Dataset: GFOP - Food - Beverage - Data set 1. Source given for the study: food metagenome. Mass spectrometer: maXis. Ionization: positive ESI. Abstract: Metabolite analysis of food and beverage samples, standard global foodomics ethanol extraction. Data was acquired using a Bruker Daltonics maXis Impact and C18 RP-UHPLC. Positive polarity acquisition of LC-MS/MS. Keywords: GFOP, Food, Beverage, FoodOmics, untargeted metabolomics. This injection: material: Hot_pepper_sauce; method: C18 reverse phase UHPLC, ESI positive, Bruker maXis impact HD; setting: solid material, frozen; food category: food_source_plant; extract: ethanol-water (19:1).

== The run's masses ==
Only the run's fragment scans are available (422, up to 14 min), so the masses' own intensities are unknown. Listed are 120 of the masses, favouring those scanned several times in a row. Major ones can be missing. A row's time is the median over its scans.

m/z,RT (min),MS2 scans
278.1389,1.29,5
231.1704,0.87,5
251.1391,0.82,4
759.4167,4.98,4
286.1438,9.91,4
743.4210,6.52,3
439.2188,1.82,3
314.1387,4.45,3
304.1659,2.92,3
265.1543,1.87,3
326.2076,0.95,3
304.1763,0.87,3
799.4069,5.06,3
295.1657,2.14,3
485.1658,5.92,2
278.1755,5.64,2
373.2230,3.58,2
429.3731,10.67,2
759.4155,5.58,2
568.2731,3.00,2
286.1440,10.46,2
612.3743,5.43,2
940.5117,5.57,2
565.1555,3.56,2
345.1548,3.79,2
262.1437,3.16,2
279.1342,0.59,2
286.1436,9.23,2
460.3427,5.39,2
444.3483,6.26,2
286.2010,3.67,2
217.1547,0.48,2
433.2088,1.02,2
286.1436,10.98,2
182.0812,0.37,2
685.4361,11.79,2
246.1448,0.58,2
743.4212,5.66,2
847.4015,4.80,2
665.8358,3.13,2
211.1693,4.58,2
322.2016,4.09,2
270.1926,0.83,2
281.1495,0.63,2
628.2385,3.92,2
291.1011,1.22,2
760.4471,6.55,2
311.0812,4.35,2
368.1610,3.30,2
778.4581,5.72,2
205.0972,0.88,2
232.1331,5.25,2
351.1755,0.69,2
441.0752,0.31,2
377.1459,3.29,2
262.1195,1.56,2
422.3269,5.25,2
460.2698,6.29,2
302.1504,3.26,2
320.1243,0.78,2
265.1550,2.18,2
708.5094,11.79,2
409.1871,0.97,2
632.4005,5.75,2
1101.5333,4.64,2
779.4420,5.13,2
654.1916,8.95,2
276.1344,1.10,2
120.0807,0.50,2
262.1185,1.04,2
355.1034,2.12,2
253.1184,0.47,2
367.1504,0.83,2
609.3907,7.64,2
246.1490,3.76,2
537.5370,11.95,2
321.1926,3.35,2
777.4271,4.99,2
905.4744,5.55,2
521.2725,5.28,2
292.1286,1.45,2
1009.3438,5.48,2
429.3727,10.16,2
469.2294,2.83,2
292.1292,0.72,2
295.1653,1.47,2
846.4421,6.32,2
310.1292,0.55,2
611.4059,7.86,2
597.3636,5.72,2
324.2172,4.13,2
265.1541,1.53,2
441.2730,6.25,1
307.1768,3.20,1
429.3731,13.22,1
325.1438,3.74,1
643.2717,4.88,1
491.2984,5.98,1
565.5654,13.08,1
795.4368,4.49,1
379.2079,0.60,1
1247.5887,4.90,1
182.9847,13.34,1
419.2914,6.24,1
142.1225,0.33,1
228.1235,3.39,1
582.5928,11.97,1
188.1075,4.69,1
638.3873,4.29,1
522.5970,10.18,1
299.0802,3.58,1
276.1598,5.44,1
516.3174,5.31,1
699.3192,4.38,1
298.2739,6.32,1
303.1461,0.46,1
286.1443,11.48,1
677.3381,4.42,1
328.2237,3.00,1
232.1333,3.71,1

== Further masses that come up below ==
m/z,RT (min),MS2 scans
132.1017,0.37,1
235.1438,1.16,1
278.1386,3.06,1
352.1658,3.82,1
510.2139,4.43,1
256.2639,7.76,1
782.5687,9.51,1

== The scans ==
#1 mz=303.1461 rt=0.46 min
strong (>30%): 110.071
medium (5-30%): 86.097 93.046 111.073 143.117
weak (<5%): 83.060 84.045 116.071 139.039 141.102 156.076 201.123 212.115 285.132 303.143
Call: Tentatively Histidinyl-Phenylalanine, NC(Cc1cnc[nH]1)C(=O)NC(Cc1ccccc1)C(=O)O or a related isomer (C15H18N4O3, [M+H]+). Class: Carboxylic acids and derivatives.
Candidates for C15H18N4O3 [M+H]+, with the chance of each: Histidinyl-Phenylalanine, NC(Cc1cnc[nH]1)C(=O)NC(Cc1ccccc1)C(=O)O 34%; Phe-his, NC(Cc1ccccc1)C(=O)NC(Cc1cnc[nH]1)C(=O)O 5%; none of these 61%
Assigned peaks: 303.143 = precursor; 156.076 = C6H10N3O2+; 143.117 = C7H15N2O+; 110.071 = C5H8N3+; 86.097 = C5H12N+; 83.060 = C4H7N2+

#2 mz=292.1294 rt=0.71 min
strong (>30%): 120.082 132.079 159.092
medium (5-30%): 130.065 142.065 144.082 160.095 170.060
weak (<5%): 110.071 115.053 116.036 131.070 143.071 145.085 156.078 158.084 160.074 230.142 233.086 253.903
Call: Likely Trp-Ser, NC(Cc1c[nH]c2ccccc12)C(=O)NC(CO)C(=O)O or a close isomer (C14H17N3O4, [M+H]+).
Assigned peaks: 170.060 = C11H8NO+; 159.092 = C10H11N2+; 144.082 = C10H10N+; 142.065 = C10H8N+; 130.065 = C9H8N+; 120.082 = C8H10N+

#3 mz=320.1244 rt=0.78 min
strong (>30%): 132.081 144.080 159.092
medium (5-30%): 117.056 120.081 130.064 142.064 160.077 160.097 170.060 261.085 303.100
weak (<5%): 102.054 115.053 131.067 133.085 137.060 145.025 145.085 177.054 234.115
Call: Tentatively Tryptophyl-Aspartate, NC(Cc1c[nH]c2ccccc12)C(=O)NC(CC(=O)O)C(=O)O or a related isomer (C15H17N3O5, [M+H]+).
Assigned peaks: 177.054 = C10H9O3+; 170.060 = C11H8NO+; 159.092 = C10H11N2+; 144.080 = C10H10N+; 132.081 = C9H10N+; 130.064 = C9H8N+; 120.081 = C8H10N+

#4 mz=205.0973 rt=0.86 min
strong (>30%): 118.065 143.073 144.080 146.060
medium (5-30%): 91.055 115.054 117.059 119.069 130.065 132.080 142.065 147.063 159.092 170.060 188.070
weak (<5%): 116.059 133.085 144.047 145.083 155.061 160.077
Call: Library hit: Tryptophan; C11H12N2O2; [M+H]+; NC(Cc1c[nH]c2ccccc12)C(=O)O.
Assigned peaks: 188.070 = C11H10NO2+; 170.060 = C11H8NO+; 159.092 = C10H11N2+ tryptophan immonium; 146.060 = C9H8NO+; 144.080 = C10H10N+; 143.073 = C10H9N+•; 142.065 = C10H8N+; 132.080 = C9H10N+; 130.065 = C9H8N+ indolylmethyl (quinolinium); 118.065 = C8H8N+; 115.054 = C9H7+

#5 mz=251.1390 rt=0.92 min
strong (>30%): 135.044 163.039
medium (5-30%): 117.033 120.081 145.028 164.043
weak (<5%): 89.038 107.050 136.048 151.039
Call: Neutral formula C13H18N2O3 ([M+H]+); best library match Caffeoyl putrescin, SMILES NCCCCNC(=O)C=Cc1ccc(O)c(O)c1.
Assigned peaks: 163.039 = C9H7O3+ caffeoyl acylium; 135.044 = C8H7O2+; 117.033 = C8H5O+

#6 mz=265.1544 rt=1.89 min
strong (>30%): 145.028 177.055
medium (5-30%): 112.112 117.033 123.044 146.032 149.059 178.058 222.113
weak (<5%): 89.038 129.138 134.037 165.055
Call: C14H20N2O3, [M+H]+: Feruloylputrescine or an isomer (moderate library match). COc1cc(C=CC(=O)NCCCCN)ccc1O.
Assigned peaks: 177.055 = C10H9O3+; 149.059 = C9H9O2+; 145.028 = C9H5O2+; 117.033 = C8H5O+; 89.038 = C7H5+

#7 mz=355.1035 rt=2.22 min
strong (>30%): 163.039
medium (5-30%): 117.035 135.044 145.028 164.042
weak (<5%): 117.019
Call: C16H18O9, seen as [M+H]+. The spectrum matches Chlorogenic Acid, O=C(C=Cc1ccc(O)c(O)c1)OC1CC(O)(C(=O)O)CC(O)C1O (MSI level 2). The isomer Cryptochlorogenic acid (O=C(C=Cc1ccc(O)c(O)c1)OC1C(O)CC(O)(C(=O)O)CC1O) fits about as well.
Assigned peaks: 163.039 = C9H7O3+; 145.028 = C9H5O2+; 135.044 = C8H7O2+

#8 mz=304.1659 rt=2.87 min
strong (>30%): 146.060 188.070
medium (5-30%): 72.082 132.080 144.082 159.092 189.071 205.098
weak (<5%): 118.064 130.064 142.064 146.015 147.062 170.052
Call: Tentatively Val-trp, CC(C)C(N)C(=O)NC(Cc1c[nH]c2ccccc12)C(=O)O or a related isomer (C16H21N3O3, [M+H]+). Class: Carboxylic acids and derivatives.
Assigned peaks: 205.098 = C11H13N2O2+; 188.070 = C11H10NO2+; 159.092 = C10H11N2+; 146.060 = C9H8NO+; 144.082 = C10H10N+; 132.080 = C9H10N+; 72.082 = C4H10N+

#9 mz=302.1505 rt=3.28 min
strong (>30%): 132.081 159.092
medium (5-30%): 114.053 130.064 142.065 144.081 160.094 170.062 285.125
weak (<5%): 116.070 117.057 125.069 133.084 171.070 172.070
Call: Likely trp-pro, NC(Cc1c[nH]c2ccccc12)C(=O)N1CCCC1C(=O)O or a close isomer (C16H19N3O3, [M+H]+).
Assigned peaks: 285.125 = C16H17N2O3+; 159.092 = C10H11N2+; 144.081 = C10H10N+; 142.065 = C10H8N+; 132.081 = C9H10N+; 130.064 = C9H8N+

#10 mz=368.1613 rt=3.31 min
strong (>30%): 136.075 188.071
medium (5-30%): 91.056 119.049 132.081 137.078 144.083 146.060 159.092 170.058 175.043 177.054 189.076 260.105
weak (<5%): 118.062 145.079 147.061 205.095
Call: Likely YW dipeptide, NC(Cc1ccc(O)cc1)C(=O)NC(Cc1c[nH]c2ccccc12)C(=O)O or a close isomer (C20H21N3O4, [M+H]+).
Assigned peaks: 188.071 = C11H10NO2+; 177.054 = C10H9O3+; 159.092 = C10H11N2+; 146.060 = C9H8NO+; 136.075 = C8H10NO+; 132.081 = C9H10N+; 119.049 = C8H7O+

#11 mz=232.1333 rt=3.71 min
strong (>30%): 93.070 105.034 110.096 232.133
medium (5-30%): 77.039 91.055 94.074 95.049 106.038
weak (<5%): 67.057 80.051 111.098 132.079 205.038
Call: [M+H]+ of C14H17NO2; best candidate, uncertain: [(1R,5S)-8-azabicyclo[3.2.1]octan-3-yl] benzoate, O=C(OC1CC2CCC(C1)N2)c1ccccc1.
Candidates for C14H17NO2 [M+H]+, with the chance of each: [(1R,5S)-8-azabicyclo[3.2.1]octan-3-yl] benzoate, O=C(OC1CC2CCC(C1)N2)c1ccccc1 70%; none of these 30%
Assigned peaks: 232.133 = precursor; 110.096 = C7H12N+; 95.049 = C6H7O+; 93.070 = C7H9+; 91.055 = C7H7+; 77.039 = C6H5+

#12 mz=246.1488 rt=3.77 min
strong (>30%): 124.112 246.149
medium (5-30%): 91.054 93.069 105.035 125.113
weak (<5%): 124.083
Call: [M+H]+ of C15H19NO2; best candidate, uncertain: 3beta-Benzoyloxytropane, CN1C2CCC1CC(OC(=O)c1ccccc1)C2.
Candidates for C15H19NO2 [M+H]+, with the chance of each: 3beta-Benzoyloxytropane, CN1C2CCC1CC(OC(=O)c1ccccc1)C2 65%; none of these 35%
Assigned peaks: 246.149 = precursor; 124.112 = C8H14N+; 93.069 = C7H9+; 91.054 = C7H7+

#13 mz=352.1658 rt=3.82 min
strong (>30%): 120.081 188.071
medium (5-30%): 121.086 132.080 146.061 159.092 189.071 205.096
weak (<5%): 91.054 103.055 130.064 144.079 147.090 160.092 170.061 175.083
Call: H-phe-trp-oh, C20H21N3O3, [M+H]+, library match (level 2). SMILES NC(Cc1ccccc1)C(=O)NC(Cc1c[nH]c2ccccc12)C(=O)O.
Assigned peaks: 205.096 = C11H13N2O2+; 188.071 = C11H10NO2+; 159.092 = C10H11N2+ tryptophan immonium; 146.061 = C9H8NO+; 120.081 = C8H10N+ phenylalanine immonium; 103.055 = C8H7+

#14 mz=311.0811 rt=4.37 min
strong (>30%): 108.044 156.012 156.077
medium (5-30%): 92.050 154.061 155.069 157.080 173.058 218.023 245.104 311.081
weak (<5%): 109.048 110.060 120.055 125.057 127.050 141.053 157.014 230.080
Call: [M+H]+ of C12H14N4O4S, probably Sulfadimethoxine, COc1cc(NS(=O)(=O)c2ccc(N)cc2)nc(OC)n1.
Candidates for C12H14N4O4S [M+H]+, with the chance of each: Sulfadimethoxine, COc1cc(NS(=O)(=O)c2ccc(N)cc2)nc(OC)n1 79%; sulphamoprine, COc1cc(OC)nc(NS(=O)(=O)c2ccc(N)cc2)n1 9%; Sulfadoxine, COc1ncnc(NS(=O)(=O)c2ccc(N)cc2)c1OC 5%; none of these 7%
Assigned peaks: 311.081 = precursor; 245.104 = C12H13N4O2+; 218.023 = C6H8N3O4S+; 156.077 = C6H10N3O2+; 156.012 = C6H6NO2S+; 154.061 = C6H8N3O2+; 108.044 = C6H6NO+; 92.050 = C6H6N+

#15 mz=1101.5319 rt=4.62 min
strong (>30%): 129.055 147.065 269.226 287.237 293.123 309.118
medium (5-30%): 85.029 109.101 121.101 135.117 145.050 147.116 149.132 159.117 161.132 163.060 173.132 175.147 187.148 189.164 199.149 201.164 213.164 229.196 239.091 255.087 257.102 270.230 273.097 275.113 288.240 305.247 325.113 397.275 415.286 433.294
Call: Tentatively C=CC(C)(CCC=C(CO)CCC=C(C)CCC=C(C)COC1OC(COC2OC(C)C(O)C(O)C2O)C(OC2OC(C)C(O)C(O)C2O)C(O)C1O)OC1OC(CO)C(OC2OC(CO)C(O)C(O)C2O)C(O)C1O or a related isomer (C50H84O26, [M+H]+).
Candidates for C50H84O26 [M+H]+, with the chance of each: C=CC(C)(CCC=C(CO)CCC=C(C)CCC=C(C)COC1OC(COC2OC(C)C(O)C(O)C2O)C(OC2OC(C)C(O)C(O)C2O)C(O)C1O)OC1OC(CO)C(OC2OC(CO)C(O)C(O)C2O)C(O)C1O 8%; C=CC(C)(CCC=C(C)CCC=C(C)C(O)CC=C(C)COC1OC(COC2OC(C)C(O)C(O)C2O)C(OC2OC(C)C(O)C(O)C2O)C(O)C1O)OC1OC(CO)C(O)C(O)C1OC1OC(CO)C(O)C(O)C1O 6%; Capsianoside III, C=CC(C)(CCC=C(C)CCC=C(C)CCC=C(C)COC1OC(CO)C(O)C(O)C1OC1OC(COC2OC(C)C(O)C(O)C2O)C(O)C(O)C1O)OC1OC(CO)C(O)C(O)C1OC1OC(CO)C(O)C(O)C1O 3%; none of these 83%
Assigned peaks: 433.294 = C26H41O5+; 415.286 = C26H39O4+; 397.275 = C26H37O3+; 325.113 = C12H21O10+; 309.118 = C12H21O9+; 305.247 = C20H33O2+; 293.123 = C12H21O8+; 287.237 = C20H31O+; 275.113 = C12H19O7+; 273.097 = C12H17O7+; 269.226 = C20H29+; 257.102 = C12H17O6+; 255.087 = C12H15O6+; 239.091 = C12H15O5+; 229.196 = C17H25+; 213.164 = C16H21+; 201.164 = C15H21+; 199.149 = C15H19+; 189.164 = C14H21+; 187.148 = C14H19+; 175.147 = C13H19+; 173.132 = C13H17+; 163.060 = C6H11O5+; 161.132 = C12H17+; 159.117 = C12H15+; 149.132 = C11H17+; 147.116 = C11H15+; 147.065 = C6H11O4+; 145.050 = C6H9O4+; 135.117 = C10H15+; 129.055 = C6H9O3+; 121.101 = C9H13+; 109.101 = C8H13+; 85.029 = C4H5O2+

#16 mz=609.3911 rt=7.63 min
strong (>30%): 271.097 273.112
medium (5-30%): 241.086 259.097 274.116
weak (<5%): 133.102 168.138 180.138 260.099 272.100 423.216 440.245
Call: [M+H]+ of C36H52N2O6; best candidate, uncertain: COc1cc(CNC(=O)CCCCC=CC(C)C)cc(-c2cc(CNC(=O)CCCCC=CC(C)C)cc(OC)c2O)c1O.
Candidates for C36H52N2O6 [M+H]+, with the chance of each: COc1cc(CNC(=O)CCCCC=CC(C)C)cc(-c2cc(CNC(=O)CCCCC=CC(C)C)cc(OC)c2O)c1O 54%; COc1c(O)ccc(CNC(=O)CCCCC=CC(C)C)c1-c1c(CNC(=O)CCCCC=CC(C)C)ccc(O)c1OC 6%; COc1cc(CNC(=O)CCCCC=CC(C)C)cc(-c2c(CNC(=O)CCCCC=CC(C)C)ccc(O)c2OC)c1O 6%; COc1cc(CNC(=O)CCCCC=CC(C)C)ccc1Oc1cc(CNC(=O)CCCCC=CC(C)C)cc(OC)c1O 5%; none of these 29%
Assigned peaks: 273.112 = C16H17O4+; 271.097 = C16H15O4+; 259.097 = C15H15O4+; 241.086 = C15H13O3+

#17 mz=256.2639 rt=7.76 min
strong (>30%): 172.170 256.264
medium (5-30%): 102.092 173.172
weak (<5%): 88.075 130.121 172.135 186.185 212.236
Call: [M+H]+ of C16H33NO; best candidate, uncertain: N-hexyldecanamide, CCCCCCCCCC(=O)NCCCCCC.
Candidates for C16H33NO [M+H]+, with the chance of each: N-hexyldecanamide, CCCCCCCCCC(=O)NCCCCCC 70%; none of these 30%
Assigned peaks: 256.264 = precursor; 212.236 = C14H30N+; 172.170 = C10H22NO+; 102.092 = C5H12NO+; 88.075 = C4H10NO+

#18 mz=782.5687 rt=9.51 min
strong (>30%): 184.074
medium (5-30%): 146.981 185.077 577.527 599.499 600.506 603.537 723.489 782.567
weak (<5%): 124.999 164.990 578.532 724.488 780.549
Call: [M+Na]+ of C42H82NO8P. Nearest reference: PC 34:1; the fit is partial.
Assigned peaks: 782.567 = precursor; 599.499 = C37H68NaO4+; 146.981 = C2H5NaO4P+

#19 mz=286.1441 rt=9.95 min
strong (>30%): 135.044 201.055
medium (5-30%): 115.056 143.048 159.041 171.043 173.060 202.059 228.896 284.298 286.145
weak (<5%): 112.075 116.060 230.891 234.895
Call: [M+H]+, C17H19NO3, O=C(C=CC=Cc1ccc2c(c1)OCO2)N1CCCCC1, Piperine [level 2].
Assigned peaks: 286.145 = precursor; 201.055 = C12H9O3+; 173.060 = C11H9O2+; 143.048 = C10H7O+; 135.044 = C8H7O2+; 112.075 = C6H10NO+

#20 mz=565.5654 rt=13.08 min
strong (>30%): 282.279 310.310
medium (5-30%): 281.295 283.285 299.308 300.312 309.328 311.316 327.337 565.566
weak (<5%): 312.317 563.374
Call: Tentatively N-[2-(hexadecanoylamino)ethyl]octadecanamide, CCCCCCCCCCCCCCCCCC(=O)NCCNC(=O)CCCCCCCCCCCCCCC or a related isomer (C36H72N2O2, [M+H]+).
Assigned peaks: 565.566 = precursor; 327.337 = C20H43N2O+; 310.310 = C20H40NO+; 309.328 = C20H41N2+; 282.279 = C18H36NO+; 281.295 = C18H37N2+

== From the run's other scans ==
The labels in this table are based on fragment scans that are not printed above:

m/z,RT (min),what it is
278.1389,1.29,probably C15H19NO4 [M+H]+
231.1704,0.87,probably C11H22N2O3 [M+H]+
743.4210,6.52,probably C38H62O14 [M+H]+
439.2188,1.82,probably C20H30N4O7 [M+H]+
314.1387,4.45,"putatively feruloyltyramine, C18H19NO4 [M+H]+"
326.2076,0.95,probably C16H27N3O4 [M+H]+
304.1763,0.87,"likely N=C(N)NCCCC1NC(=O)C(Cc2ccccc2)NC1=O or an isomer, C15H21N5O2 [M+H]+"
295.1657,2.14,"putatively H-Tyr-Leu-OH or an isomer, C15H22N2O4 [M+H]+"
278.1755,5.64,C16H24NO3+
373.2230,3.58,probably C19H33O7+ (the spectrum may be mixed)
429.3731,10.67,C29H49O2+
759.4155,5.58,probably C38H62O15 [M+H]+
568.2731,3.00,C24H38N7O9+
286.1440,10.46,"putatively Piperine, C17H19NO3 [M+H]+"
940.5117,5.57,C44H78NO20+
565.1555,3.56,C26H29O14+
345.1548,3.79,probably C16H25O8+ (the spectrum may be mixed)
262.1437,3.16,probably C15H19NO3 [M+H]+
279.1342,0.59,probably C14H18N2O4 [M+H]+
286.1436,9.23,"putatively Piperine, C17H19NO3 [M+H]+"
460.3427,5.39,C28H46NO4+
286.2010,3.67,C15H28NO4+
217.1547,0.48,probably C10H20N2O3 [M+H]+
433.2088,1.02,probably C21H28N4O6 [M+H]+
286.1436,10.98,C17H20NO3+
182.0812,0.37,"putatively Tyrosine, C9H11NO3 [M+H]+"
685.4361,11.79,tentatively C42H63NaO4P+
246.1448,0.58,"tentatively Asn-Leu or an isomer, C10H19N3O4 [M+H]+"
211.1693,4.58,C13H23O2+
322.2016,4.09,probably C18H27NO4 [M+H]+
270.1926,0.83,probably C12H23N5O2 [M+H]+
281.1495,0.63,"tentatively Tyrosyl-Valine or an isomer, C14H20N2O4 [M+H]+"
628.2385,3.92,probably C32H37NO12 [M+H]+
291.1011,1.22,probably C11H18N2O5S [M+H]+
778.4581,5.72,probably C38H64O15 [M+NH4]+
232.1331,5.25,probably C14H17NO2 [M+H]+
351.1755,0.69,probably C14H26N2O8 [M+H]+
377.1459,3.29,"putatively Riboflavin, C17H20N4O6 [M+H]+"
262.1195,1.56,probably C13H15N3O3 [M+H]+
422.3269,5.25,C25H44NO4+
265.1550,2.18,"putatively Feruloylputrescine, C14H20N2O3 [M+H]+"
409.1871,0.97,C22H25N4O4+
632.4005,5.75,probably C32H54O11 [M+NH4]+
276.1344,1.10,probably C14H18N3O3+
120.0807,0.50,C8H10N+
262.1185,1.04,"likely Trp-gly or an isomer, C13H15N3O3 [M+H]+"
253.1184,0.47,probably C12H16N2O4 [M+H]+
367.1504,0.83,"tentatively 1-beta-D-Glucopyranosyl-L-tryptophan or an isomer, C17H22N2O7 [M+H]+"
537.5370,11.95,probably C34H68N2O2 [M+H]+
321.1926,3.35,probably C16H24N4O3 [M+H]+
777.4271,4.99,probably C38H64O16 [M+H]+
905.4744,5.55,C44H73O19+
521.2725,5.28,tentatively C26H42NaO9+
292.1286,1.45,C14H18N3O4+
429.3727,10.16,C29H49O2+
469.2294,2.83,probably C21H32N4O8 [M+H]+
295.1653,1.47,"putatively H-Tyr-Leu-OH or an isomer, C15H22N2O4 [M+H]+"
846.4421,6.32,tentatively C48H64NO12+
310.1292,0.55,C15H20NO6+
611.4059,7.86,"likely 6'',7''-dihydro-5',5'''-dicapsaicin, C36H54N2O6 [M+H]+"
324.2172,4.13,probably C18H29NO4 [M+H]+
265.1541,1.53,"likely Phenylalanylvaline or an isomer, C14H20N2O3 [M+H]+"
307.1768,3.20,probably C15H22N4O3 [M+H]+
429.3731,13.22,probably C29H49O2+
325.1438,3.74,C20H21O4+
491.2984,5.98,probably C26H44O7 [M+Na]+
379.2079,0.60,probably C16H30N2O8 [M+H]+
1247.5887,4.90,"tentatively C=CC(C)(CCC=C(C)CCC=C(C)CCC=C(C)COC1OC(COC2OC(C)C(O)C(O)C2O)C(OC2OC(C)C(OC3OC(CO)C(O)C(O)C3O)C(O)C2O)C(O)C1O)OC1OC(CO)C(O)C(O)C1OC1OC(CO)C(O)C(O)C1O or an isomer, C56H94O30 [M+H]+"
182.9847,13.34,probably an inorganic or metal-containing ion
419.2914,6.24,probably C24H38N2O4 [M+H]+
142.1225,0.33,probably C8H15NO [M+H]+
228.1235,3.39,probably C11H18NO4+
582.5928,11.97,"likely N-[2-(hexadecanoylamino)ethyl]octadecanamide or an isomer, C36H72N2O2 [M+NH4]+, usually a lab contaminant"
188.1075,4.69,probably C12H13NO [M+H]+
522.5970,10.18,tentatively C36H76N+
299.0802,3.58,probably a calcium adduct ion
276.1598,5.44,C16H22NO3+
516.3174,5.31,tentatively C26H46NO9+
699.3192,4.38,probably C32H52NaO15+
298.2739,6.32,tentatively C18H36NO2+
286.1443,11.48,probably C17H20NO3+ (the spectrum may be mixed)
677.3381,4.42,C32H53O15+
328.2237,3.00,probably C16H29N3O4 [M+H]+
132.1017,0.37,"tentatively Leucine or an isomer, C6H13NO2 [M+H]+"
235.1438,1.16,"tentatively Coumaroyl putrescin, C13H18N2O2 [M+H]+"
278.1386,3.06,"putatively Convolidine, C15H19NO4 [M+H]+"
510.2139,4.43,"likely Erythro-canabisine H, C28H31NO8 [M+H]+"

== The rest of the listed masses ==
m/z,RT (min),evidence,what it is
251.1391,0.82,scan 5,"putatively Caffeoyl putrescin, C13H18N2O3 [M+H]+"
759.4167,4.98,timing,probably [M+H-H2O]+ of the molecule that gives 777.4271 (C38H64O16)
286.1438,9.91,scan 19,"putatively Piperine, C17H19NO3 [M+H]+"
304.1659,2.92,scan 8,"tentatively Val-trp or an isomer, C16H21N3O3 [M+H]+"
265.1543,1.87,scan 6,"tentatively Feruloylputrescine or an isomer, C14H20N2O3 [M+H]+"
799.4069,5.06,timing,probably [M+Na]+ of the molecule that gives 777.4271 (C38H64O16)
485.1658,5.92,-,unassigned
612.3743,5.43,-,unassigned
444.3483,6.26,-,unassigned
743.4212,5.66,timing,probably [M+H-H2O]+ of the molecule that gives 778.4581 (C38H64O15)
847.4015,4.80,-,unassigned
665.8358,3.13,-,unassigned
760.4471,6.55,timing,probably [M+NH4]+ of the molecule that gives 743.4210 (C38H62O14)
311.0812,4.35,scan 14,"likely Sulfadimethoxine, C12H14N4O4S [M+H]+, often an added standard"
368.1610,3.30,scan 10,"likely YW dipeptide or an isomer, C20H21N3O4 [M+H]+"
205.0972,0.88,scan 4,"putatively Tryptophan, C11H12N2O2 [M+H]+"
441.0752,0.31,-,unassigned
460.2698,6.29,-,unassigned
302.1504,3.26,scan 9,"likely trp-pro or an isomer, C16H19N3O3 [M+H]+"
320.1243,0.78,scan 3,"tentatively Tryptophyl-Aspartate or an isomer, C15H17N3O5 [M+H]+"
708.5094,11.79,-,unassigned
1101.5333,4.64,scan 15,"tentatively C=CC(C)(CCC=C(CO)CCC=C(C)CCC=C(C)COC1OC(COC2OC(C)C(O)C(O)C2O)C(OC2OC(C)C(O)C(O)C2O)C(O)C1O)OC1OC(CO)C(OC2OC(CO)C(O)C(O)C2O)C(O)C1O or an isomer, C50H84O26 [M+H]+"
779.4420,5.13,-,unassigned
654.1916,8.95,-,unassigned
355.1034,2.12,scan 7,"putatively Chlorogenic Acid or an isomer, C16H18O9 [M+H]+"
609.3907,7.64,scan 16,"tentatively COc1cc(CNC(=O)CCCCC=CC(C)C)cc(-c2cc(CNC(=O)CCCCC=CC(C)C)cc(OC)c2O)c1O, C36H52N2O6 [M+H]+"
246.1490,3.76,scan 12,"tentatively 3beta-Benzoyloxytropane, C15H19NO2 [M+H]+"
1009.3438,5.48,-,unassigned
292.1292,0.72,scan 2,"likely Trp-Ser or an isomer, C14H17N3O4 [M+H]+"
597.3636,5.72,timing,probably [M+H-H2O]+ of the molecule that gives 632.4005 (C32H54O11)
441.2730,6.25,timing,probably [M+Na]+ of the molecule that gives 419.2914 (C24H38N2O4)
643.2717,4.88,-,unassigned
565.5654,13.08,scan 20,"tentatively N-[2-(hexadecanoylamino)ethyl]octadecanamide or an isomer, C36H72N2O2 [M+H]+, usually a lab contaminant"
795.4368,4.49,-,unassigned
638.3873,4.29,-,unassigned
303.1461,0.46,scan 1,"tentatively Histidinyl-Phenylalanine or an isomer, C15H18N4O3 [M+H]+"
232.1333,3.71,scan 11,"tentatively [(1R,5S)-8-azabicyclo[3.2.1]octan-3-yl] benzoate, C14H17NO2 [M+H]+"
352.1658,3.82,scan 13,"putatively H-phe-trp-oh, C20H21N3O3 [M+H]+"
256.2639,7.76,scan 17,"tentatively N-hexyldecanamide, C16H33NO [M+H]+"
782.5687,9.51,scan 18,"tentatively PC 34:1 or an isomer, C42H82NO8P [M+Na]+"

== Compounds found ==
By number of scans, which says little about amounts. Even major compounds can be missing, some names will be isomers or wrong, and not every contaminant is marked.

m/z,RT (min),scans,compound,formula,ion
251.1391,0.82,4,putatively Caffeoyl putrescin,C13H18N2O3,[M+H]+
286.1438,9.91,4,putatively Piperine,C17H19NO3,[M+H]+
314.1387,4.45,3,putatively feruloyltyramine,C18H19NO4,[M+H]+
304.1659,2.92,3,tentatively Val-trp or an isomer,C16H21N3O3,[M+H]+
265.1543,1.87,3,tentatively Feruloylputrescine or an isomer,C14H20N2O3,[M+H]+
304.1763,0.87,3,likely N=C(N)NCCCC1NC(=O)C(Cc2ccccc2)NC1=O or an isomer,C15H21N5O2,[M+H]+
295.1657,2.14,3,putatively H-Tyr-Leu-OH or an isomer,C15H22N2O4,[M+H]+
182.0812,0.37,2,putatively Tyrosine,C9H11NO3,[M+H]+
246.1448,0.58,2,tentatively Asn-Leu or an isomer,C10H19N3O4,[M+H]+
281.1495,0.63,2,tentatively Tyrosyl-Valine or an isomer,C14H20N2O4,[M+H]+
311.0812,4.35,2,"likely Sulfadimethoxine, often an added standard",C12H14N4O4S,[M+H]+
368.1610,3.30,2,likely YW dipeptide or an isomer,C20H21N3O4,[M+H]+
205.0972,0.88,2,putatively Tryptophan,C11H12N2O2,[M+H]+
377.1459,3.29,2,putatively Riboflavin,C17H20N4O6,[M+H]+
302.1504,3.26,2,likely trp-pro or an isomer,C16H19N3O3,[M+H]+
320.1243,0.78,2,tentatively Tryptophyl-Aspartate or an isomer,C15H17N3O5,[M+H]+
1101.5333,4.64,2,tentatively C=CC(C)(CCC=C(CO)CCC=C(C)CCC=C(C)COC1OC(COC2OC(C)C(O)C(O)C2O)C(OC2OC(C)C(O)C(O)C2O)C(O)C1O)OC1OC(CO)C(OC2OC(CO)C(O)C(O)C2O)C(O)C1O or an isomer,C50H84O26,[M+H]+
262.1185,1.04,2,likely Trp-gly or an isomer,C13H15N3O3,[M+H]+
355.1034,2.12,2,putatively Chlorogenic Acid or an isomer,C16H18O9,[M+H]+
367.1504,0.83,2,tentatively 1-beta-D-Glucopyranosyl-L-tryptophan or an isomer,C17H22N2O7,[M+H]+
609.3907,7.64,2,tentatively COc1cc(CNC(=O)CCCCC=CC(C)C)cc(-c2cc(CNC(=O)CCCCC=CC(C)C)cc(OC)c2O)c1O,C36H52N2O6,[M+H]+
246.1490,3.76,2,tentatively 3beta-Benzoyloxytropane,C15H19NO2,[M+H]+
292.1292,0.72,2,likely Trp-Ser or an isomer,C14H17N3O4,[M+H]+
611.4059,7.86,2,"likely 6'',7''-dihydro-5',5'''-dicapsaicin",C36H54N2O6,[M+H]+
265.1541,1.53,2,likely Phenylalanylvaline or an isomer,C14H20N2O3,[M+H]+
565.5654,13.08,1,"tentatively N-[2-(hexadecanoylamino)ethyl]octadecanamide or an isomer, usually a lab contaminant",C36H72N2O2,[M+H]+
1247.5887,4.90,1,tentatively C=CC(C)(CCC=C(C)CCC=C(C)CCC=C(C)COC1OC(COC2OC(C)C(O)C(O)C2O)C(OC2OC(C)C(OC3OC(CO)C(O)C(O)C3O)C(O)C2O)C(O)C1O)OC1OC(CO)C(O)C(O)C1OC1OC(CO)C(O)C(O)C1O or an isomer,C56H94O30,[M+H]+
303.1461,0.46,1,tentatively Histidinyl-Phenylalanine or an isomer,C15H18N4O3,[M+H]+
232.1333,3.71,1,"tentatively [(1R,5S)-8-azabicyclo[3.2.1]octan-3-yl] benzoate",C14H17NO2,[M+H]+
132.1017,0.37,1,tentatively Leucine or an isomer,C6H13NO2,[M+H]+
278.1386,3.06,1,putatively Convolidine,C15H19NO4,[M+H]+
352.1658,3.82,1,putatively H-phe-trp-oh,C20H21N3O3,[M+H]+
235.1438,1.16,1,tentatively Coumaroyl putrescin,C13H18N2O2,[M+H]+
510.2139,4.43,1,likely Erythro-canabisine H,C28H31NO8,[M+H]+
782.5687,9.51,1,tentatively PC 34:1 or an isomer,C42H82NO8P,[M+Na]+
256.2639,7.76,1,tentatively N-hexyldecanamide,C16H33NO,[M+H]+